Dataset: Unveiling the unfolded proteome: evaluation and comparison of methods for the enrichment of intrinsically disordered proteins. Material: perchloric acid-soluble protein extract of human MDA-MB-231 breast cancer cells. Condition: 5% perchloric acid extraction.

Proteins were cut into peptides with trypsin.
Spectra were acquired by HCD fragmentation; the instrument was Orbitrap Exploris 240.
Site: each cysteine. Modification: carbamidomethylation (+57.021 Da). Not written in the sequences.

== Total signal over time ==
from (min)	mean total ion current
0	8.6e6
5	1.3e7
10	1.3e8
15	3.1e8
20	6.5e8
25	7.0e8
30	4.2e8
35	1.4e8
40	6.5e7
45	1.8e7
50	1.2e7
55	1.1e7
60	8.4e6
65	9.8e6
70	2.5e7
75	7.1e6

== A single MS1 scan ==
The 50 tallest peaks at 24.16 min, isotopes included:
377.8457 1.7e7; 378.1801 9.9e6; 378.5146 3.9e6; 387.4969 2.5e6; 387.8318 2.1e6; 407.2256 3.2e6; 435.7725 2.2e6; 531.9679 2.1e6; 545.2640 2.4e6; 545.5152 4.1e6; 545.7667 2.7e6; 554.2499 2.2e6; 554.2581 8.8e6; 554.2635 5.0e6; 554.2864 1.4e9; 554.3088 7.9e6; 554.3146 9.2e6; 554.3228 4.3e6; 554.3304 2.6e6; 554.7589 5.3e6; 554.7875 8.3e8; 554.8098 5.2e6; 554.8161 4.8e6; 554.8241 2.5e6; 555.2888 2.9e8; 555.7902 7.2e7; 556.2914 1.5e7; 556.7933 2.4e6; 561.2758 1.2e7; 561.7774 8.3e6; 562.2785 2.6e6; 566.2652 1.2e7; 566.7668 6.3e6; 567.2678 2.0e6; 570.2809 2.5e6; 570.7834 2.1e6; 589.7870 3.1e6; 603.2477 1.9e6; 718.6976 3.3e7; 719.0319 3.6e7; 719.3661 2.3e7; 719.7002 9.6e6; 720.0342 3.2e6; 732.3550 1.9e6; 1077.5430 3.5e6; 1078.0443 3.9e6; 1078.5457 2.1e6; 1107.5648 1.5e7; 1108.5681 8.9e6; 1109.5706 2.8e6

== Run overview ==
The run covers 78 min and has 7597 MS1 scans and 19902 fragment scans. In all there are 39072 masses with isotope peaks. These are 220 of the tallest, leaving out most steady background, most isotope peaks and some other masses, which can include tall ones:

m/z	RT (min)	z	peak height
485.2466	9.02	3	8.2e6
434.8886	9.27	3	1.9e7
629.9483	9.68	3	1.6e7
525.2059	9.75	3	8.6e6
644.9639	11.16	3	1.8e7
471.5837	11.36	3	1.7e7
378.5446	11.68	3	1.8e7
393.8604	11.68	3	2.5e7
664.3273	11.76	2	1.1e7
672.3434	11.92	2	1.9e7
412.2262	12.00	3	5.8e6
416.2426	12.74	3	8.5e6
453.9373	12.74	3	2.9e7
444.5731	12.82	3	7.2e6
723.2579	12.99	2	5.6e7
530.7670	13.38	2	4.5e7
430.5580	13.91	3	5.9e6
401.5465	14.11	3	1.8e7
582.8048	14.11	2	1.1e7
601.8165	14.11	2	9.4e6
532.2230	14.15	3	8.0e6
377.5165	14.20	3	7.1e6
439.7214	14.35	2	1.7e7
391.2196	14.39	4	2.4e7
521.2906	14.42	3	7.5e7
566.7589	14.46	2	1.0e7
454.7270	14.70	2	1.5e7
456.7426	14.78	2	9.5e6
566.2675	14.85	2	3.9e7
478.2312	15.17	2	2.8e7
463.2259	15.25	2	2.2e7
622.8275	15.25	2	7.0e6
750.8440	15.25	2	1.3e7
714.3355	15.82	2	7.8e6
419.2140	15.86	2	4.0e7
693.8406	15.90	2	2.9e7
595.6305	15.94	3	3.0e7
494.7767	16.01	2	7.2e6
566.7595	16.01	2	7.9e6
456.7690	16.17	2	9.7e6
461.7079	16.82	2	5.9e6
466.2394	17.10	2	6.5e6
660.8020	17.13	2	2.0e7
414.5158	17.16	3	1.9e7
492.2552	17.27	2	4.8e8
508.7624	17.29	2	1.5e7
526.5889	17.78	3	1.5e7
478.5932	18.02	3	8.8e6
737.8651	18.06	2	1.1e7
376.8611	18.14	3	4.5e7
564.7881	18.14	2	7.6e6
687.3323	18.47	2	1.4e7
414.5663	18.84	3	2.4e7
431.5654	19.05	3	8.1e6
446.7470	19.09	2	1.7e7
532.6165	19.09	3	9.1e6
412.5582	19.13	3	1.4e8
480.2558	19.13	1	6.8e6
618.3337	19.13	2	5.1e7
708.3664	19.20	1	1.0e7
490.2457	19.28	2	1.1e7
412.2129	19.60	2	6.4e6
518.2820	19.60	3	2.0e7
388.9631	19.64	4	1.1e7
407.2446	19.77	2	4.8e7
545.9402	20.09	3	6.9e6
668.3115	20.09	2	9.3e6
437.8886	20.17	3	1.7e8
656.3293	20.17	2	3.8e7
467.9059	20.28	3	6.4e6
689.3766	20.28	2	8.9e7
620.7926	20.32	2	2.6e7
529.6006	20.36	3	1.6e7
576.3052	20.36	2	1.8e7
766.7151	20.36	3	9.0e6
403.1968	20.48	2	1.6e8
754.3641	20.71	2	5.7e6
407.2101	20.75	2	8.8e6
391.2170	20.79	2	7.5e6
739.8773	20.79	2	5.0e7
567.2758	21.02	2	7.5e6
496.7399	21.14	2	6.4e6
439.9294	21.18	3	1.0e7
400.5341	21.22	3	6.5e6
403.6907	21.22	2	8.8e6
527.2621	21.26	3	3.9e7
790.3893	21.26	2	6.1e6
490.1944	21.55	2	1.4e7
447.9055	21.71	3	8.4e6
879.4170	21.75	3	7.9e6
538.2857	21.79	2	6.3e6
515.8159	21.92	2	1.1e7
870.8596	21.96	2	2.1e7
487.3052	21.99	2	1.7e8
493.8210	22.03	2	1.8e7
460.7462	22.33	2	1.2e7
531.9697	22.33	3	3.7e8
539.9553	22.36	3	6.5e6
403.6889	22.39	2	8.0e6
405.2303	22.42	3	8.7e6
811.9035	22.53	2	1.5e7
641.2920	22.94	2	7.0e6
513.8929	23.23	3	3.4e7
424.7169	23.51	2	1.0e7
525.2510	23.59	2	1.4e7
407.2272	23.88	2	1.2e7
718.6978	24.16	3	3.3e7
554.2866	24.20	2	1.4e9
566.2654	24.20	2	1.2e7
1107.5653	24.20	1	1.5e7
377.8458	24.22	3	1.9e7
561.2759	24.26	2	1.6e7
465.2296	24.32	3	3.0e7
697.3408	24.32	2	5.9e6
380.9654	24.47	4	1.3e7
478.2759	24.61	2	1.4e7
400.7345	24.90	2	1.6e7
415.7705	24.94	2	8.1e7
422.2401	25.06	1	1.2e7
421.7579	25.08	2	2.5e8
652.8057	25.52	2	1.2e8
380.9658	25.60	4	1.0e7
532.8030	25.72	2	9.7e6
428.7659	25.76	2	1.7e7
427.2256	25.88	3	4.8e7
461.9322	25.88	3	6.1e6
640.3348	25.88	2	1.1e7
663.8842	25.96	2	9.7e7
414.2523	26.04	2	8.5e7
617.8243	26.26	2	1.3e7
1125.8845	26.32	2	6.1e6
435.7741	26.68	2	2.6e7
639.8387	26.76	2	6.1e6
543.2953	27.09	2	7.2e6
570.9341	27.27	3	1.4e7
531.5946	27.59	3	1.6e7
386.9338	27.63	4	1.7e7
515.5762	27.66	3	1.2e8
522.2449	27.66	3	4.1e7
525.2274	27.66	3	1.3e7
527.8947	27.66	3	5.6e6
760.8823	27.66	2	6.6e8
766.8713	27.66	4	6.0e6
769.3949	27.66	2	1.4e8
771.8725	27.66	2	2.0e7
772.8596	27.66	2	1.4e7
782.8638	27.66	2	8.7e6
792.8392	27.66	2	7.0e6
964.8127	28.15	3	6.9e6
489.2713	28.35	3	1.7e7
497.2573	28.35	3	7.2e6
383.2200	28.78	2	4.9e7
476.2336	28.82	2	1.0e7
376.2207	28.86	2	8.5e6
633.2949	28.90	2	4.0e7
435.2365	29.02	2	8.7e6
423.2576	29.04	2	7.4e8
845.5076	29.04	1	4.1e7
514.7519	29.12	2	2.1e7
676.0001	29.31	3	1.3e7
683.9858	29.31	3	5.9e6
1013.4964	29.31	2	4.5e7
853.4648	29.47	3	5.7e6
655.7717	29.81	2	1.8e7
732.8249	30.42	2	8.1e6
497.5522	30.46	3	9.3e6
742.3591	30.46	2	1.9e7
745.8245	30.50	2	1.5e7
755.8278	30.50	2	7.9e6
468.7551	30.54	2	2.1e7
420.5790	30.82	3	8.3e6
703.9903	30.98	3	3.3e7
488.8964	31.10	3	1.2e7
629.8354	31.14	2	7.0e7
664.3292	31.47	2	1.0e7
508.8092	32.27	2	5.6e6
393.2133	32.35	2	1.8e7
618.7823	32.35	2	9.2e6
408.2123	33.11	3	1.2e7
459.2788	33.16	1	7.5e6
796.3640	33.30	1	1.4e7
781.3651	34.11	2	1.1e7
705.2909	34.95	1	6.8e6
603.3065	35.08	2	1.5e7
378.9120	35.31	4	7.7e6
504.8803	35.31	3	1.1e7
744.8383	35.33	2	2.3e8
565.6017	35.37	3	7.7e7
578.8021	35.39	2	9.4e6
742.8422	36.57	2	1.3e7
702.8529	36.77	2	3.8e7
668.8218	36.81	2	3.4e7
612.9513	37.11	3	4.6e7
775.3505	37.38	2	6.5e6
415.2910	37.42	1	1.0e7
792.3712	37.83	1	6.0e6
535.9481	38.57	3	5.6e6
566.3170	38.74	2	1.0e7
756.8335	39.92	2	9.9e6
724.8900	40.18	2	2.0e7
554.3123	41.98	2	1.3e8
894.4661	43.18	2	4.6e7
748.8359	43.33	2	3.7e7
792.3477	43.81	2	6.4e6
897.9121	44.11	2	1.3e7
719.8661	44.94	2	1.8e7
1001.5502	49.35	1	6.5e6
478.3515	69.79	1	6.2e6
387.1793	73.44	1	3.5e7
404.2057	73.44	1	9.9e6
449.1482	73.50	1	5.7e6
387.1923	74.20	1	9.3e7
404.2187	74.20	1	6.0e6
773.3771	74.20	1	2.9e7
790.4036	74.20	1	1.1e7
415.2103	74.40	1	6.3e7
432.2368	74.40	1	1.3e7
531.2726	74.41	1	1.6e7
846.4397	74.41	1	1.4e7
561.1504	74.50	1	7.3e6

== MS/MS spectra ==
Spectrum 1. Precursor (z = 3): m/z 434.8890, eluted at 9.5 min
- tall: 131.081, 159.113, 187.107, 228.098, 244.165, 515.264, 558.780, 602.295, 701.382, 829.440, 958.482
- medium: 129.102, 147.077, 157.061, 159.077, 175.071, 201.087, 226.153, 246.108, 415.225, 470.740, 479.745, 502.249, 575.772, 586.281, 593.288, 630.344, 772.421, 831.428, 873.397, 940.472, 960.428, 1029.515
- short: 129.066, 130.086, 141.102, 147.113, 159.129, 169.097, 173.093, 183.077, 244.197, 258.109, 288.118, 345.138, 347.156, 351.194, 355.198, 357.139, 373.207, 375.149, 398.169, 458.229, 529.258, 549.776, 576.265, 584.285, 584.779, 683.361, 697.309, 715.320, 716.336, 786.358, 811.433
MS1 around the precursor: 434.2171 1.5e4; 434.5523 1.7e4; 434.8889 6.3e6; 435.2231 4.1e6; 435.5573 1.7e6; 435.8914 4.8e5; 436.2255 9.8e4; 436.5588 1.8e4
Identified fragments:
147.11: y1 +K
244.17: y2 +P
373.21: y3 +E
502.25: y4 +E
630.34: y5 +K
701.38: y6 +A
351.19: y6²⁺
772.42: y7 +A
829.44: y8 +G
415.23: y8²⁺
958.48: y9 +E
479.75: y9²⁺
1029.52: y10 +A
515.26: y10²⁺
558.78: y11²⁺ +S
602.30: y12²⁺ +S
187.11: b2 +VS
129.10: y1-H2O
130.09: y1-NH3
226.15: y2-H2O
355.20: y3-H2O
811.43: y8-H2O
940.47: y9-H2O
470.74: y9-H2O²⁺
549.78: y11-H2O²⁺
593.29: y12-H2O²⁺
169.10: b2-H2O
159.11: a2
129.07: GA internal
131.08: SA-CO internal
147.08: SS-CO internal
157.06: SS-H2O internal
159.08: SA internal
173.09: AE-CO internal
175.07: SS internal
183.08: AE-H2O internal
201.09: AE internal
228.10: SSA-H2O internal
246.11: SSA internal
258.11: AEG internal
288.12: SAE internal
345.14: SAEG internal
375.15: SSAE internal
Suggested sequence: VSSAEGAAKEEPK (secure, 99%)
Protein: Non-histone chromosomal protein HMG-14 (HMGN1, P05114)

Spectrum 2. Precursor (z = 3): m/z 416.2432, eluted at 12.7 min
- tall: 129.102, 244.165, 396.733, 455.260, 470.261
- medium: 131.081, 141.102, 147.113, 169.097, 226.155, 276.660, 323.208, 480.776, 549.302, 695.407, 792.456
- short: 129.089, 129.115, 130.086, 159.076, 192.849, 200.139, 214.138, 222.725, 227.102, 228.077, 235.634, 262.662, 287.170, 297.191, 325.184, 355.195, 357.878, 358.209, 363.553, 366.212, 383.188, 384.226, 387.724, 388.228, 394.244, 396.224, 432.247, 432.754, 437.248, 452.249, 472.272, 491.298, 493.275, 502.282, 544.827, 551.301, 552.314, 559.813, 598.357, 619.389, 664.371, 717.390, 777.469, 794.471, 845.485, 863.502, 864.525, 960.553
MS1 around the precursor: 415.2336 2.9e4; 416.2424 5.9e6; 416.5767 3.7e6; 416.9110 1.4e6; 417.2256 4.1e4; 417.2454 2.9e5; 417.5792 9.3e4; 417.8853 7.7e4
Identified fragments:
147.11: y1 +K
131.08: y3²⁺ +GG
358.21: y4 +P
455.26: y5 +P
552.31: y6 +P
276.66: y6²⁺
325.18: y7²⁺ +P
598.36: b7
695.41: b8 +P
792.46: b9 +P
129.10: y1-H2O
130.09: y1-NH3
Suggested sequence: GGGLSLLPPPPGGK (probable, 90%)
Protein: Adaptin ear-binding coat-associated protein 1 (NECAP1, Q8NC96)

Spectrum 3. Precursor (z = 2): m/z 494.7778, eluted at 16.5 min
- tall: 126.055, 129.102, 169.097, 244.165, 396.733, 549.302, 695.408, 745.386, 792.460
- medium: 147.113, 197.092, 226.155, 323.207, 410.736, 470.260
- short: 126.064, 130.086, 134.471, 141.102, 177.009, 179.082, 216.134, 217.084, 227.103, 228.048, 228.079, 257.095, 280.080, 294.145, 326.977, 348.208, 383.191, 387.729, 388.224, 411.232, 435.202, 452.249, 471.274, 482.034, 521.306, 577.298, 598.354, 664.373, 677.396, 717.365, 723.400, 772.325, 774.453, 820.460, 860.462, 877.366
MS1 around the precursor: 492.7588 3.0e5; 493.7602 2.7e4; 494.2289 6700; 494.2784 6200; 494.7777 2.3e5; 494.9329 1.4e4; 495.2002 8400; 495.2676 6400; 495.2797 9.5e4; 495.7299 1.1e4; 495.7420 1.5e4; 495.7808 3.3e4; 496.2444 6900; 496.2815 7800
Identified fragments:
147.11: y1 +K
244.17: y2 +P
860.46: y7
598.35: b5
745.39: b6 +M(ox)
129.10: y1-H2O
130.09: y1-NH3
226.16: y2-H2O
470.26: INEL internal
Suggested sequence: KINELM(ox)PK (secure, 98%)
Protein: Mesencephalic astrocyte-derived neurotrophic factor (MANF, P55145)

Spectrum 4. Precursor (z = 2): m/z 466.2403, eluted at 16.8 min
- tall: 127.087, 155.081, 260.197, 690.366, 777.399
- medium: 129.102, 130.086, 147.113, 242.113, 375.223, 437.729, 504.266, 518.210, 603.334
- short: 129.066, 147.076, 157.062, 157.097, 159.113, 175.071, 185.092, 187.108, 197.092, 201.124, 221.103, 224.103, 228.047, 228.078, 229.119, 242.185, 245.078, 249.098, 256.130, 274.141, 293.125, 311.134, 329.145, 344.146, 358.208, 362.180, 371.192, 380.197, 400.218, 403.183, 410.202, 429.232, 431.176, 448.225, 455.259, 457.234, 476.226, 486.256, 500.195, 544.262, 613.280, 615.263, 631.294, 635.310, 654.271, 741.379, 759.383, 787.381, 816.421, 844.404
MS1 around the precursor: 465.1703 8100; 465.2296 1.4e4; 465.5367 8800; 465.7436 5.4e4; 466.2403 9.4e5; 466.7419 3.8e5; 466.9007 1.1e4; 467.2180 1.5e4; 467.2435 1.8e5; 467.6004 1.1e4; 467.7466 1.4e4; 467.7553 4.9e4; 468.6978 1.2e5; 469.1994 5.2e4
Identified fragments:
147.11: y1 +K
260.20: y2 +I
375.22: y3 +D
504.27: y4 +E
603.33: y5 +V
690.37: y6 +S
777.40: y7 +S
437.73: y8²⁺ +P
155.08: b2 +GP
242.11: b3 +S
329.15: b4 +S
129.10: y1-H2O
130.09: y1-NH3
242.19: y2-H2O
486.26: y4-H2O
759.38: y7-H2O
380.20: y7-H2O²⁺
224.10: b3-H2O
311.13: b4-H2O
410.20: b5-H2O
654.27: b7-H2O
127.09: a2
457.23: parent-H2O²⁺
147.08: SS-CO internal
157.06: SS-H2O internal
157.10: PS-CO internal
159.11: SV-CO internal
175.07: SS internal
185.09: PS internal
187.11: SV internal
201.12: VE-CO internal
229.12: VE internal
245.08: ED internal
256.13: SSV-H2O internal
274.14: SSV internal
344.15: VED internal
371.19: PSSV internal
403.18: SSVE internal
431.18: SVED internal
615.26: PSSVED internal
Suggested sequence: GPSSVEDIK (secure, 99%)
Protein: Nucleophosmin (NPM1, P06748)

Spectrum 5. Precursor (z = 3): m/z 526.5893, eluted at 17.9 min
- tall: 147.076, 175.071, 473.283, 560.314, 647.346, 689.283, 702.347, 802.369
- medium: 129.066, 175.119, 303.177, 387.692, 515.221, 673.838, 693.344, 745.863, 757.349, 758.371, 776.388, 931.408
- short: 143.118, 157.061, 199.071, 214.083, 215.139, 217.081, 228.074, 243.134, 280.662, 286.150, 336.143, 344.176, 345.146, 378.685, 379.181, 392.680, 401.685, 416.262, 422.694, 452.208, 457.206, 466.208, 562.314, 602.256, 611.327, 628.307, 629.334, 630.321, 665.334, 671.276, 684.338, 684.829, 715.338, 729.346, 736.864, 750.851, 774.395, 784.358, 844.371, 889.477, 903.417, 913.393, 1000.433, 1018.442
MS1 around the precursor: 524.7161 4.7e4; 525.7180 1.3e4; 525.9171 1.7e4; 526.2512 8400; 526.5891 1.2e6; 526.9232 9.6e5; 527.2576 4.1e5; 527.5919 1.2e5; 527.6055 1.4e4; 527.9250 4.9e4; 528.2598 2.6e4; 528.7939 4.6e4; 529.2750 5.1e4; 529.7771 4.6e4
Identified fragments:
175.12: y1 +R
303.18: y2 +Q
416.26: y3 +L
473.28: y4 +G
560.31: y5 +S
280.66: y5²⁺
647.35: y6 +S
776.39: y7 +E
889.48: y8 +L
673.84: y12²⁺
702.35: y13²⁺ +G
745.86: y14²⁺ +S
175.07: b2 +SS
689.28: b7
345.15: b7²⁺
802.37: b8 +L
401.69: b8²⁺
931.41: b9 +E
466.21: b9²⁺
1018.44: b10 +S
286.15: y2-NH3
629.33: y6-H2O
630.32: y6-NH3
758.37: y7-H2O
693.34: y13-H2O²⁺
157.06: b2-H2O
214.08: b3-H2O
671.28: b7-H2O
336.14: b7-H2O²⁺
784.36: b8-H2O
392.68: b8-H2O²⁺
913.39: b9-H2O
457.21: b9-H2O²⁺
1000.43: b10-H2O
147.08: a2
903.42: a9
199.07: ES-H2O internal
215.14: LE-CO internal
217.08: ES internal
243.13: LE internal
Suggested sequence: SSGGREDLESSGLQR (secure, 99%)
Protein: Jupiter microtubule associated homolog 1 (JPT1, Q9UK76)

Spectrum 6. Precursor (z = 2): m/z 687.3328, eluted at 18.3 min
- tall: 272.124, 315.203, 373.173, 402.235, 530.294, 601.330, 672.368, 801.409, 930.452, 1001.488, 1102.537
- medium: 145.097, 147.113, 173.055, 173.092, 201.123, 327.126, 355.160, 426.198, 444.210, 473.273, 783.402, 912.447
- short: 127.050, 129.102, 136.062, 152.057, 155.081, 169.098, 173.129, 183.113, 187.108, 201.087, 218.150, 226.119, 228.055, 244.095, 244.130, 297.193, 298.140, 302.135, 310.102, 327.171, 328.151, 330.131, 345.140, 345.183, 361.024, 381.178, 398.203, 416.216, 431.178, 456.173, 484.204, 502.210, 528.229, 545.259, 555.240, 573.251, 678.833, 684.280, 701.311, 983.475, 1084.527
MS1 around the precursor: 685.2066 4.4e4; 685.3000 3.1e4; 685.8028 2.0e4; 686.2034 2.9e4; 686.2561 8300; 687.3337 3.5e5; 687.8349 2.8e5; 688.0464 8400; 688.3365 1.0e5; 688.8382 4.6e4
Identified fragments:
147.11: y1 +K
218.15: y2 +A
315.20: y3 +P
402.24: y4 +S
473.27: y5 +A
530.29: y6 +G
601.33: y7 +A
672.37: y8 +A
801.41: y9 +E
930.45: y10 +E
1001.49: y11 +A
1102.54: y12 +T
173.06: b2 +GD
272.12: b3 +V
373.17: b4 +T
444.21: b5 +A
573.25: b6 +E
129.10: y1-H2O
201.12: y2-NH3
297.19: y3-H2O
783.40: y9-H2O
912.45: y10-H2O
983.48: y11-H2O
1084.53: y12-H2O
355.16: b4-H2O
426.20: b5-H2O
555.24: b6-H2O
684.28: b7-H2O
244.13: a3
416.22: a5
545.26: a6
145.10: TA-CO internal
155.08: TA-H2O internal
169.10: PA internal
173.09: TA internal
201.09: AE internal
302.14: TAE internal
330.13: AEE internal
431.18: TAEE internal
Suggested sequence: GDVTAEEAAGASPAK (secure, 99%)
Protein: MARCKS-related protein (MARCKSL1, P49006)

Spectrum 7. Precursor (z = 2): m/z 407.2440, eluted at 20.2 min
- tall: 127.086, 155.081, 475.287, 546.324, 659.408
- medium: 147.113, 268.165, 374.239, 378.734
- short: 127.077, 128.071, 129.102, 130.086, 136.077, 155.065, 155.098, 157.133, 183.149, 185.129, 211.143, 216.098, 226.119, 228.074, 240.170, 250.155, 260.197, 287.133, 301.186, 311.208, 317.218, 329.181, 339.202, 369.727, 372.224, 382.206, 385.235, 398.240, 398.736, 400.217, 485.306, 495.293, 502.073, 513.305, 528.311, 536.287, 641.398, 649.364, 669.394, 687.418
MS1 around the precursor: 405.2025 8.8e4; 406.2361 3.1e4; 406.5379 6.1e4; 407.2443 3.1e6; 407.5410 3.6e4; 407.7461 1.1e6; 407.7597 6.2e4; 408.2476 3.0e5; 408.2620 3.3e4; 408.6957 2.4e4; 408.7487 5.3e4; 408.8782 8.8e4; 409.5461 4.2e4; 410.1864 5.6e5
Identified fragments:
147.11: y1 +K
260.20: y2 +I
317.22: y3 +G
374.24: y4 +G
475.29: y5 +T
546.32: y6 +A
659.41: y7 +L
378.73: y8²⁺ +P
155.08: b2 +GP
268.17: b3 +L
339.20: b4 +A
129.10: y1-H2O
130.09: y1-NH3
528.31: y6-H2O
641.40: y7-H2O
369.73: y8-H2O²⁺
250.16: b3-H2O
536.29: b7-H2O
649.36: b8-H2O
127.09: a2
240.17: a3
311.21: a4
398.24: parent-H2O²⁺
157.13: LA-CO internal
183.15: PL-CO internal
185.13: LA internal
211.14: PL internal
216.10: TGG internal
287.13: ATGG internal
329.18: TGGI internal
Suggested sequence: GPLATGGIK (secure, 99%)
Protein: Translation machinery-associated protein 7 (TMA7, Q9Y2S6) (or a close relative)

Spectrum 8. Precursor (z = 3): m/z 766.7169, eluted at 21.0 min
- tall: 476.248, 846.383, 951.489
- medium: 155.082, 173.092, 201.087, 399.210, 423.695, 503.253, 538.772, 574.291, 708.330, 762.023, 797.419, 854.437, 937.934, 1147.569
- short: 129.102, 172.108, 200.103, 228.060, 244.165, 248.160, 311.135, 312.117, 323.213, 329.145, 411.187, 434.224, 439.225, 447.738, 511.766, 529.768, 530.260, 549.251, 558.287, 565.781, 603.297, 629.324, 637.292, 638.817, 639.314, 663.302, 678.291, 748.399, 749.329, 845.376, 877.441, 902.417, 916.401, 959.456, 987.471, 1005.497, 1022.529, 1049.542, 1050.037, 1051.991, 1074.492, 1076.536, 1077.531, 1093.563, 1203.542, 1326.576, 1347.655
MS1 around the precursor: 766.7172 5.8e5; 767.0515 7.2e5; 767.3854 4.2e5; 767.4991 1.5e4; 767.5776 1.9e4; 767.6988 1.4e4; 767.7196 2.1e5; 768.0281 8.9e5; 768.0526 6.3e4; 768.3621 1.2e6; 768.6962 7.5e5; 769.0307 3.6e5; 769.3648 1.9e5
Identified fragments:
244.17: y2 +PK
558.29: y6
629.32: y7 +A
797.42: y9 +PA
399.21: y9²⁺
854.44: y10 +G
951.49: y11 +P
476.25: y11²⁺
1022.53: y12 +A
511.77: y12²⁺
1093.56: y13 +A
1049.54: y22²⁺
201.09: b2 +AE
1077.53: b10
603.30: b11²⁺ +Q
638.82: b12²⁺ +A
1347.66: b13 +A
129.10: y1-H2O
1005.50: y12-NH3
503.25: y12-NH3²⁺
538.77: y13-NH3²⁺
530.26: b10-H2O²⁺
173.09: a2
155.08: PG internal
172.11: QA-CO internal
200.10: QA internal
311.14: EQA-H2O internal
329.15: EQA internal
639.31: b12²⁺+i
1050.04: y22²⁺+i
Suggested sequence: AEPPKAPEQEQAAPGPAAGGEAPK (probable, 90%)
Protein: Brain acid soluble protein 1 (BASP1, P80723)

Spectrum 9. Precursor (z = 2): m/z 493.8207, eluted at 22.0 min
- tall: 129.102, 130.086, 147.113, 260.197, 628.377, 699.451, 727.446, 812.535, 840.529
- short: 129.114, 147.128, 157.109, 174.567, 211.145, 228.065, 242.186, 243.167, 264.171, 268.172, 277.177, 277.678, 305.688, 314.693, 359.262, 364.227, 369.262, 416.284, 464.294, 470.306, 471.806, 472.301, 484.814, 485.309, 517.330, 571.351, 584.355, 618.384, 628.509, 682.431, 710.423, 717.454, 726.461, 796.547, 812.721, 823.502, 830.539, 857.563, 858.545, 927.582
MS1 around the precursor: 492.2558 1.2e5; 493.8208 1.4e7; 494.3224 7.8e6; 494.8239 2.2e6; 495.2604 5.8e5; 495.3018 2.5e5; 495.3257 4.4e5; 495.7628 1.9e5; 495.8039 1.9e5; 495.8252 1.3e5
Identified fragments:
147.11: y1 +K
260.20: y2 +L
359.26: y3 +V
416.28: y4 +G
517.33: y5 +T
618.38: y6 +T
717.45: y7 +V
830.54: y8 +L
369.26: b3 +RLV
470.31: b4 +T
571.35: b5 +T
628.38: b6 +G
314.69: b6²⁺
727.45: b7 +V
364.23: b7²⁺
840.53: b8 +L
129.10: y1-H2O
130.09: y1-NH3
242.19: y2-H2O
243.17: y2-NH3
699.45: y7-H2O
812.54: y8-H2O
277.18: b5-H2O²⁺
305.69: b6-H2O²⁺
710.42: b7-NH3
823.50: b8-NH3
129.11: a1
484.81: parent-H2O²⁺
485.31: parent-NH3²⁺
Suggested sequence: RLVTTGVLK (secure, 99%)
Protein: Histone H1.0 (H1-0, P07305)

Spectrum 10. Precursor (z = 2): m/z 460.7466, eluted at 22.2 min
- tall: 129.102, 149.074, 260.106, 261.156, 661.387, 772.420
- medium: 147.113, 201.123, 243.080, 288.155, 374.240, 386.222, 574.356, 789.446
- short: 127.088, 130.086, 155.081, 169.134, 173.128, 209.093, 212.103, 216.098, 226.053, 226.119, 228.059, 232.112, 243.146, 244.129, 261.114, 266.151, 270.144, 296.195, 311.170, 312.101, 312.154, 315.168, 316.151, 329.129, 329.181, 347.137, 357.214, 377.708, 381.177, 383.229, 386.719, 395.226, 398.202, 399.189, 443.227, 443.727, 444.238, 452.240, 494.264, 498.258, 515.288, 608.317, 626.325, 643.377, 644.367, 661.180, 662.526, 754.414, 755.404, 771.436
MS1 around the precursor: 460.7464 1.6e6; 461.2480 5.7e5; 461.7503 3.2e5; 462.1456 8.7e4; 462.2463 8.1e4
Identified fragments:
147.11: y1 +K
261.16: y2 +N
374.24: y3 +L
574.36: y5 +LS
661.39: y6 +S
789.45: y7 +Q
395.23: y7²⁺
260.11: b2 +MQ
347.14: b3 +S
129.10: y1-H2O
130.09: y1-NH3
243.15: y2-H2O
244.13: y2-NH3
357.21: y3-NH3
643.38: y6-H2O
644.37: y6-NH3
771.44: y7-H2O
772.42: y7-NH3
386.22: y7-H2O²⁺
243.08: b2-NH3
329.13: b3-H2O
232.11: a2
173.13: SL-CO internal
201.12: SL internal
216.10: QS internal
270.14: SLS-H2O internal
288.16: SLS internal
311.17: QSL-H2O internal
315.17: SLN internal
329.18: QSL internal
Suggested sequence: MQSLSLNK (secure, 99%)
Protein: 28 kDa heat- and acid-stable phosphoprotein (PDAP1, Q13442)

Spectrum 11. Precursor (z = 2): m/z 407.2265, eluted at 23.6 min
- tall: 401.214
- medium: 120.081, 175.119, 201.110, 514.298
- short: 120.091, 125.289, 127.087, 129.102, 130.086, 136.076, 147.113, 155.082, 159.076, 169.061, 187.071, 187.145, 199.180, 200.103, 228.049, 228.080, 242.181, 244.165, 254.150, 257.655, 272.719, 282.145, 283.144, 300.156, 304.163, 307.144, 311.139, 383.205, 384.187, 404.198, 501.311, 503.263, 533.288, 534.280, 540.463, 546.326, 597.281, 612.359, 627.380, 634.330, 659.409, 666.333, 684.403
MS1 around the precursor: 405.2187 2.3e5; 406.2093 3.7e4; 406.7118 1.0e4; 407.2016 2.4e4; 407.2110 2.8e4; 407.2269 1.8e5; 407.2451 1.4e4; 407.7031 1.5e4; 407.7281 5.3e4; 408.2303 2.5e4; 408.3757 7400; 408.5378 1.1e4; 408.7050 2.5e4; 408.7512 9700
Identified fragments:
175.12: y1 +R
304.16: y2 +E
401.21: y3 +P
514.30: y4 +L
257.66: y4²⁺
627.38: y5 +I
684.40: y6 +G
187.07: b2 +EG
300.16: b3 +I
383.21: y3-H2O
384.19: y3-NH3
169.06: b2-H2O
282.15: b3-H2O
159.08: a2
Suggested sequence: EGILPER (secure, 99%)
Protein: Alpha-endosulfine (ENSA, O43768)

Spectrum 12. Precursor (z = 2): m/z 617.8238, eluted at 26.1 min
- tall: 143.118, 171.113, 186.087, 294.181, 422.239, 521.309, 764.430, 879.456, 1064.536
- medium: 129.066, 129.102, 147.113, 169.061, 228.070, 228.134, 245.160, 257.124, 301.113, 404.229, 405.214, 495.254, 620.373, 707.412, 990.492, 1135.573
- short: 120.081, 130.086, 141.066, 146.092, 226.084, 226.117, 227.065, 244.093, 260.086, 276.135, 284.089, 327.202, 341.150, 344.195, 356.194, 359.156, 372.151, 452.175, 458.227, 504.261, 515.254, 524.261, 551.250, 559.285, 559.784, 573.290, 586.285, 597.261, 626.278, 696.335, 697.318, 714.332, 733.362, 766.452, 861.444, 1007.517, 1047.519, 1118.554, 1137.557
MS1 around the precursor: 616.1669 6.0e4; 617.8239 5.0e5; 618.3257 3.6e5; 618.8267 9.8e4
Identified fragments:
147.11: y1 +K
294.18: y2 +F
422.24: y3 +Q
521.31: y4 +V
620.37: y5 +V
707.41: y6 +S
764.43: y7 +G
879.46: y8 +D
1007.52: y9 +Q
504.26: y9²⁺
1064.54: y10 +G
1135.57: y11 +A
171.11: b2 +VA
228.13: b3 +G
356.19: b4 +Q
129.10: y1-H2O
130.09: y1-NH3
404.23: y3-H2O
405.21: y3-NH3
861.44: y8-H2O
990.49: y9-NH3
495.25: y9-H2O²⁺
1047.52: y10-NH3
524.26: y10-NH3²⁺
1118.55: y11-NH3
559.29: y11-H2O²⁺
597.26: b7-H2O
696.34: b8-H2O
697.32: b8-NH3
143.12: a2
129.07: AG internal
186.09: GQ internal
244.09: QD internal
257.12: AGQ internal
260.09: DGS internal
276.14: QF internal
301.11: GQD internal
327.20: VVQ internal
359.16: DGSV internal
372.15: AGQD internal
120.08: Imm-F
559.78: y11-H2O²⁺+i
Suggested sequence: VAGQDGSVVQFK (secure, 99%)
Protein: Small ubiquitin-related modifier 2 (SUMO2, P61956) (or a close relative)

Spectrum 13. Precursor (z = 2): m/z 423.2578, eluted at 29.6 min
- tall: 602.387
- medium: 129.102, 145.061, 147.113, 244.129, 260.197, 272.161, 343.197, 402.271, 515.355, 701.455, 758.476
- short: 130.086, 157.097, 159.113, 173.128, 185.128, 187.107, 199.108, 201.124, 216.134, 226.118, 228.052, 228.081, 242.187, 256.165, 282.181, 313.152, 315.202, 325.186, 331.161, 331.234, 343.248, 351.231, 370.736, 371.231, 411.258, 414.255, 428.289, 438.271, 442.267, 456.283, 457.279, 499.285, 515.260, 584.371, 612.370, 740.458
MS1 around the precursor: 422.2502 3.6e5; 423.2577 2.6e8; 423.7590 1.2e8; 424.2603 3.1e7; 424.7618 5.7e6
Identified fragments:
147.11: y1 +K
260.20: y2 +L
331.23: y3 +A
402.27: y4 +A
515.36: y5 +L
602.39: y6 +S
701.46: y7 +V
351.23: y7²⁺
758.48: y8 +G
145.06: b2 +SG
244.13: b3 +V
331.16: b4 +S
129.10: y1-H2O
130.09: y1-NH3
242.19: y2-H2O
584.37: y6-H2O
370.74: y8-H2O²⁺
371.23: y8-NH3²⁺
226.12: b3-H2O
313.15: b4-H2O
216.13: a3
414.26: parent-H2O²⁺
157.10: GV internal
159.11: VS-CO internal
173.13: SL-CO internal
185.13: LA internal
187.11: VS internal
201.12: SL internal
256.17: LAA internal
272.16: SLA internal
343.20: SLAA internal
Suggested sequence: SGVSLAALK (secure, 99%)
Protein: Histone H1.2 (H1-2, P16403) (or a close relative)

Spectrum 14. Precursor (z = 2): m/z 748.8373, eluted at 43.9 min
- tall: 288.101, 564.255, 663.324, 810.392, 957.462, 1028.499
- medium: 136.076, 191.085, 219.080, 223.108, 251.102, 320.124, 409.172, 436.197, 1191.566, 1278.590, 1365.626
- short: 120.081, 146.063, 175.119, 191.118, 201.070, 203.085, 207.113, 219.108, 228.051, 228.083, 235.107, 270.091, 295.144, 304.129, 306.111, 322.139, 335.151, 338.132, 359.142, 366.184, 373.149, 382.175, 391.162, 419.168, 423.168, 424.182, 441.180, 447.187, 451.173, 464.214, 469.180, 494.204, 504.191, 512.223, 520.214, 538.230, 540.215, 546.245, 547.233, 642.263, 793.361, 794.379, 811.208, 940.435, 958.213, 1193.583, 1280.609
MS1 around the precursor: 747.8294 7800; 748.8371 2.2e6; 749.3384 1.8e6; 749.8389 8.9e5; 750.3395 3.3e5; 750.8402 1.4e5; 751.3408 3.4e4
Identified fragments:
175.12: y1 +R
335.15: y2 +C
436.20: y3 +T
564.26: y4 +Q
663.32: y5 +V
810.39: y6 +F
957.46: y7 +F
1028.50: y8 +A
1191.57: y9 +Y
1278.59: y10 +S
1365.63: y11 +S
219.08: b2 +MS
306.11: b3 +S
469.18: b4 +Y
540.22: b5 +A
419.17: y3-NH3
546.25: y4-H2O
547.23: y4-NH3
793.36: y6-NH3
940.44: y7-NH3
201.07: b2-H2O
288.10: b3-H2O
191.09: a2
441.18: a4
207.11: YA-CO internal
223.11: SY-CO internal
235.11: YA internal
251.10: SY internal
295.14: FF internal
304.13: SYA-H2O internal
320.12: SSY-H2O internal
322.14: SYA internal
338.13: SSY internal
366.18: AFF internal
382.18: YAF internal
409.17: SSYA internal
120.08: Imm-F
136.08: Imm-Y
Suggested sequence: MSSYAFFVQTCR (secure, 99%)
Protein: High mobility group protein B1 (HMGB1, P09429) (or a close relative)

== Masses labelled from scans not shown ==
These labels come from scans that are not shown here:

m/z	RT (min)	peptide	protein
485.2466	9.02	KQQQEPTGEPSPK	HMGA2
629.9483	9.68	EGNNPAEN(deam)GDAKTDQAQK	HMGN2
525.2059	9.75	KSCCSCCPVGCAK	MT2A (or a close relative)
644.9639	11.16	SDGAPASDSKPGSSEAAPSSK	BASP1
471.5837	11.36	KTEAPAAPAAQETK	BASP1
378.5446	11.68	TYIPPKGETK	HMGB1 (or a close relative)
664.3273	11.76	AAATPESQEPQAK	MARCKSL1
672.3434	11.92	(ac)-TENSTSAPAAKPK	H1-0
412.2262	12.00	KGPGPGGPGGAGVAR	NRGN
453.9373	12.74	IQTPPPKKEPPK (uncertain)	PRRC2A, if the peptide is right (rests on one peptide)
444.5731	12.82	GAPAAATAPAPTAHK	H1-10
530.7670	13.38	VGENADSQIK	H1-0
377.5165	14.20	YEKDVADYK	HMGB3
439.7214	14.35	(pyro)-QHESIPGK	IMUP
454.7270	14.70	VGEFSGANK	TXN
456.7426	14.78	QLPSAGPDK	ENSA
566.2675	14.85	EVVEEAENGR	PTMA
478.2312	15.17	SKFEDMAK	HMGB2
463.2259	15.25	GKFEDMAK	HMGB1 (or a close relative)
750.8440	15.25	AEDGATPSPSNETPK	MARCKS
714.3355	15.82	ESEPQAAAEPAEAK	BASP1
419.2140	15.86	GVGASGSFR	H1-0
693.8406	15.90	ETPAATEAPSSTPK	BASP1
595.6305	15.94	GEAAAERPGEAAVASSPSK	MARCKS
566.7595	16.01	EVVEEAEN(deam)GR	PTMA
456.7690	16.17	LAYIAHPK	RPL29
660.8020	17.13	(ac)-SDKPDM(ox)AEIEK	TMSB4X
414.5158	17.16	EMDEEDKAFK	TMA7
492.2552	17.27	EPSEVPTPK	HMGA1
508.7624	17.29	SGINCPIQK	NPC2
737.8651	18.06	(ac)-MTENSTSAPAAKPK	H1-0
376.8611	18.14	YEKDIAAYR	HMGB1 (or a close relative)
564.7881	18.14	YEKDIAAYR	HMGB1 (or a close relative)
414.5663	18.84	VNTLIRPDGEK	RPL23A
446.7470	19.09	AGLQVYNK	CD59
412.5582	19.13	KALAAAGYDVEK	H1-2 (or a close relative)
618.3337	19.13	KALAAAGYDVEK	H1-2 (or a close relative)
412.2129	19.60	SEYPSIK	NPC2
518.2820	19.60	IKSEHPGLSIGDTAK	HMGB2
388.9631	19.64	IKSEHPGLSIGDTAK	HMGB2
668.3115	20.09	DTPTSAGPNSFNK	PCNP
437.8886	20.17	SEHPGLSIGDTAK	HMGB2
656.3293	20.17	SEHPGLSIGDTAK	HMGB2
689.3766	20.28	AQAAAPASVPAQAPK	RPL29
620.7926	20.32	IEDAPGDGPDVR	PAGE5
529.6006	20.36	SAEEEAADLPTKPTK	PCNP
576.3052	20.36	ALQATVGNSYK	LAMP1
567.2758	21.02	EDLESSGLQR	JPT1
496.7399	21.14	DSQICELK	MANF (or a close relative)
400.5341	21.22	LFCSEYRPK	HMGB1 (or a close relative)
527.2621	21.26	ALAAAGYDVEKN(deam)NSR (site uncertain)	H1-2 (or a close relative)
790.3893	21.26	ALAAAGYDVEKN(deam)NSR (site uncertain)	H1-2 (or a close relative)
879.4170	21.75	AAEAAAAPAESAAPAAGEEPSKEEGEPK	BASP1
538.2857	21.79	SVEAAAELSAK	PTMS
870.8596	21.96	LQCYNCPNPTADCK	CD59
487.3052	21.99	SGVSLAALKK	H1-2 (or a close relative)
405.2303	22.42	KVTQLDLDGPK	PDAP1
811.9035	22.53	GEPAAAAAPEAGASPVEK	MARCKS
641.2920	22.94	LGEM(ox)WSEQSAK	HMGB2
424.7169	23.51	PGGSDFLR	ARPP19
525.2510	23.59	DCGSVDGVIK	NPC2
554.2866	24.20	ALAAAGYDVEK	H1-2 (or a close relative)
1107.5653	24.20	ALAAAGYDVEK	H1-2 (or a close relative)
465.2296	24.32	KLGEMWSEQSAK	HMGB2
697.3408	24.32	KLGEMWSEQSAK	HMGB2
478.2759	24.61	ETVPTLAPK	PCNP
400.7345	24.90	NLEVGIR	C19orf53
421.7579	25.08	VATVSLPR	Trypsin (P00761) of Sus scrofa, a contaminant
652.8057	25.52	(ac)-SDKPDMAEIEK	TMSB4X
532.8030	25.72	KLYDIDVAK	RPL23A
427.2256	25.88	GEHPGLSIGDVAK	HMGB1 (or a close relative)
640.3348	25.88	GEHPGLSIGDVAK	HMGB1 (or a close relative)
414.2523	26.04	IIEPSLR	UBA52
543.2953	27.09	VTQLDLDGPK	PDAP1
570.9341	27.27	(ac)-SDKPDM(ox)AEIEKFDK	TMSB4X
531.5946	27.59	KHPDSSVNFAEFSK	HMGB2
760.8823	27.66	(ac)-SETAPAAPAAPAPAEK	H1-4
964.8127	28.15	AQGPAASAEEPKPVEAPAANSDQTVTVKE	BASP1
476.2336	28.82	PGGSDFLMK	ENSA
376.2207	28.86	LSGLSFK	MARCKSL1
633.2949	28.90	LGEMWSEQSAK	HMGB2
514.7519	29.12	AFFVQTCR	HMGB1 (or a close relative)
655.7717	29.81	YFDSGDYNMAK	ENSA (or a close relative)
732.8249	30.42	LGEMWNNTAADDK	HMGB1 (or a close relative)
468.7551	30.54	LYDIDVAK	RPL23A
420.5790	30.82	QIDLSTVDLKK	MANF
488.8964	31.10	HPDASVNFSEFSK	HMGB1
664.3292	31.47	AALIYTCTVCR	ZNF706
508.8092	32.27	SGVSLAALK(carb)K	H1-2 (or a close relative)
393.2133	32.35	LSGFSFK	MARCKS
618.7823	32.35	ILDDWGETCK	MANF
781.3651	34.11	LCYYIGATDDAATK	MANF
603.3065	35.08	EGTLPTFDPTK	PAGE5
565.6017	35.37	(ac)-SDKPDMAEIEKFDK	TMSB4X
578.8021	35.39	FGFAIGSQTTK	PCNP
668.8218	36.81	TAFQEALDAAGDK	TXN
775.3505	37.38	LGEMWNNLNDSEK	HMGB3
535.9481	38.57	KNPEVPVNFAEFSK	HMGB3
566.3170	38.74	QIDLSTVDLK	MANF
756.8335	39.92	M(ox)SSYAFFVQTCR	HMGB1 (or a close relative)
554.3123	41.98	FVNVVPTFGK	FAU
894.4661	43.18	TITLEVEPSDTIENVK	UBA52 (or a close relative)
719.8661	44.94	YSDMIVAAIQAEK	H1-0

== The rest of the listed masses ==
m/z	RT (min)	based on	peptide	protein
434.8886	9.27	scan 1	VSSAEGAAKEEPK	HMGN1
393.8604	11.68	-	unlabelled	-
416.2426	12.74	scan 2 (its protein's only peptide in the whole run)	GGGLSLLPPPPGGK	NECAP1 (rests on one peptide)
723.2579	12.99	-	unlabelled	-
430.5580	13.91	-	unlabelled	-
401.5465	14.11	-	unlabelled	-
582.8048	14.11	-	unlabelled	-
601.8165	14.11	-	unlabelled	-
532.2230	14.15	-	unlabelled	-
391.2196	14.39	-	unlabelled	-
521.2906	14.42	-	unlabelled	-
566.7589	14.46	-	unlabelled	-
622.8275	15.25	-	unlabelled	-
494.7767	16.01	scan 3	KINELM(ox)PK	MANF
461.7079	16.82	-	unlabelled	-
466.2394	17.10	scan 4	GPSSVEDIK	NPM1
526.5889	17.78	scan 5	SSGGREDLESSGLQR	JPT1
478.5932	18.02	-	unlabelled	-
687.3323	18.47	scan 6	GDVTAEEAAGASPAK	MARCKSL1
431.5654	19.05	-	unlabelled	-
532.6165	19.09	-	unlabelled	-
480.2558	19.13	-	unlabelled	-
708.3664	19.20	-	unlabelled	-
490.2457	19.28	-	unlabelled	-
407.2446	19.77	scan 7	GPLATGGIK	TMA7 (or a close relative)
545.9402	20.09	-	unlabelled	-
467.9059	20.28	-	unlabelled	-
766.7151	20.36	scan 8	AEPPKAPEQEQAAPGPAAGGEAPK	BASP1
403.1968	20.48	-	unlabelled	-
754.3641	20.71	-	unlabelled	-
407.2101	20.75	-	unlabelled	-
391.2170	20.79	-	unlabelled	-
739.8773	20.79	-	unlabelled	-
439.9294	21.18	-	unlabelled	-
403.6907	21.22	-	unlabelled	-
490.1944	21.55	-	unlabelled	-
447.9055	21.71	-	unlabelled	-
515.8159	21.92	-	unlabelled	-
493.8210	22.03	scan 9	RLVTTGVLK	H1-0
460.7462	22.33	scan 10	MQSLSLNK	PDAP1
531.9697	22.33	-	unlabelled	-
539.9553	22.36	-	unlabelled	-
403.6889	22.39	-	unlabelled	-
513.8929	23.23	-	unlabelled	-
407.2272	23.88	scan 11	EGILPER	ENSA
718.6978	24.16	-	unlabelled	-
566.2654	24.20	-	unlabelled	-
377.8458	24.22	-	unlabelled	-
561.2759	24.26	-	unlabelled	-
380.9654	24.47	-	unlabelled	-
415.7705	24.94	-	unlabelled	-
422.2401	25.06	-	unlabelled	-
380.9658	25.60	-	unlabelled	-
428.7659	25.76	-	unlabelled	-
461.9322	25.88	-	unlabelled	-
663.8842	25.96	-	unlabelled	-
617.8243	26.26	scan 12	VAGQDGSVVQFK	SUMO2 (or a close relative)
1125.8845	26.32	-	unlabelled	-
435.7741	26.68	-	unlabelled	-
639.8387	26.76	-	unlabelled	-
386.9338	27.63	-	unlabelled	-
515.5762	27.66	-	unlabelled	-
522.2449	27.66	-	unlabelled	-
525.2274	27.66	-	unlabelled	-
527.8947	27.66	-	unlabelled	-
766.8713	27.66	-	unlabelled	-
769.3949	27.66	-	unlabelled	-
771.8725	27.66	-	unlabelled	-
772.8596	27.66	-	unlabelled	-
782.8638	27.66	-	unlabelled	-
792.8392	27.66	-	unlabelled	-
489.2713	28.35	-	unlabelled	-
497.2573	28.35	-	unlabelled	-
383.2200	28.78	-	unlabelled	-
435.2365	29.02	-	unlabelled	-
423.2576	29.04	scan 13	SGVSLAALK	H1-2 (or a close relative)
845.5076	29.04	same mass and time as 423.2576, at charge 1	SGVSLAALK	H1-2 (or a close relative)
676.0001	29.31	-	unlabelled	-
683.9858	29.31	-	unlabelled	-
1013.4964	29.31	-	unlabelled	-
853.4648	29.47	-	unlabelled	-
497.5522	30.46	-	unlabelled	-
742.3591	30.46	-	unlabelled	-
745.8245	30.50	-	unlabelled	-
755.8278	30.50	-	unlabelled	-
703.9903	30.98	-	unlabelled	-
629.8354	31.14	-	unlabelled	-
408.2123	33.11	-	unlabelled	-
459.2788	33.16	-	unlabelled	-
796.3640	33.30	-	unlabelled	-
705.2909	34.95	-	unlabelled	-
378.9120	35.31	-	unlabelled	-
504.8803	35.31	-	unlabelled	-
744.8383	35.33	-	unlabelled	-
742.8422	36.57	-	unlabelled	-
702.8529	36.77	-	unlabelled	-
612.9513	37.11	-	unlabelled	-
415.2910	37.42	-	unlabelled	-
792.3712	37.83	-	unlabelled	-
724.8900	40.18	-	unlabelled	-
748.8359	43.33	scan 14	MSSYAFFVQTCR	HMGB1 (or a close relative)
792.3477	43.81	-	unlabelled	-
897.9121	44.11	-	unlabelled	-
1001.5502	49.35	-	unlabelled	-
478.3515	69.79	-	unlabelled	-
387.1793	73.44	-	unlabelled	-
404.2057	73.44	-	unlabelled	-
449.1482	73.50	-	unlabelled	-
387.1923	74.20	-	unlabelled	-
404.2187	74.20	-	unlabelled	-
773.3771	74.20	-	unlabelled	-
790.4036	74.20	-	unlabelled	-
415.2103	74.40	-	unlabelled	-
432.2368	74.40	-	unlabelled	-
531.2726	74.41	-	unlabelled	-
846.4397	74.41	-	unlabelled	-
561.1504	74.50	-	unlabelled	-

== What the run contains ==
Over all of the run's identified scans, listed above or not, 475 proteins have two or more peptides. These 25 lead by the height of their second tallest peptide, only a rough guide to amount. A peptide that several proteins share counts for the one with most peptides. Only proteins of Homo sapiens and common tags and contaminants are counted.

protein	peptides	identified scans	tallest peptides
Histone H1.2 (H1-2, P16403)	26	105	1.4e9 8.9e8 7.4e8
High mobility group protein HMG-I/HMG-Y (HMGA1, P17096)	12	56	4.8e8 1.6e8 3.2e7
Thymosin beta-4 (TMSB4X, P62328)	9	34	1.2e8 7.7e7 3.4e7
Ubiquitin-ribosomal protein eL40 fusion protein (UBA52, P62987)	15	42	8.5e7 6.4e7 4.6e7
High mobility group protein B2 (HMGB2, P26583)	16	68	1.7e8 4.0e7 3.0e7
Histone H1.0 (H1-0, P07305)	9	36	4.5e7 4.0e7 1.9e7
Prothymosin alpha (PTMA, P06454)	9	26	2.0e8 3.9e7 1.0e7
High mobility group protein B1 (HMGB1, P09429)	35	126	4.5e7 3.7e7 2.2e7
Large ribosomal subunit protein uL23 (RPL23A, P62750)	16	30	2.4e7 2.1e7 1.2e7
Translation machinery-associated protein 7 (TMA7, Q9Y2S6)	3	10	4.8e7 1.9e7 2.0e6
Myristoylated alanine-rich C-kinase substrate (MARCKS, P29966)	16	31	3.0e7 1.8e7 1.5e7
Brain acid soluble protein 1 (BASP1, P80723)	16	25	2.9e7 1.8e7 1.7e7
Lysosome-associated membrane glycoprotein 1 (LAMP1, P11279)	13	22	1.9e7 1.8e7 3.6e6
CD59 glycoprotein (CD59, P13987)	8	14	2.1e7 1.7e7 4.6e6
Thioredoxin (TXN, P10599)	11	29	3.4e7 1.5e7 5.0e6
NPC intracellular cholesterol transporter 2 (NPC2, P61916)	12	17	1.5e7 1.5e7 1.4e7
P antigen family member 5 (PAGE5, Q96GU1)	7	12	2.6e7 1.5e7 4.6e6
PEST proteolytic signal-containing nuclear protein (PCNP, Q8WW12)	8	14	1.6e7 1.4e7 1.2e7
Alpha-endosulfine (ENSA, O43768)	15	37	1.8e7 1.2e7 1.0e7
MARCKS-related protein (MARCKSL1, P49006)	8	15	1.4e7 1.1e7 8.5e6
Mesencephalic astrocyte-derived neurotrophic factor (MANF, P55145)	16	30	1.1e7 1.0e7 9.2e6
Lysosome-associated membrane glycoprotein 2 (LAMP2, P13473)	9	12	1.2e7 9.9e6 2.8e5
Large ribosomal subunit protein eL29 (RPL29, P47914)	5	8	8.9e7 9.7e6 2.2e6
28 kDa heat- and acid-stable phosphoprotein (PDAP1, Q13442)	7	20	1.2e7 8.7e6 7.2e6
Jupiter microtubule associated homolog 1 (JPT1, Q9UK76)	12	19	1.5e7 7.5e6 2.2e6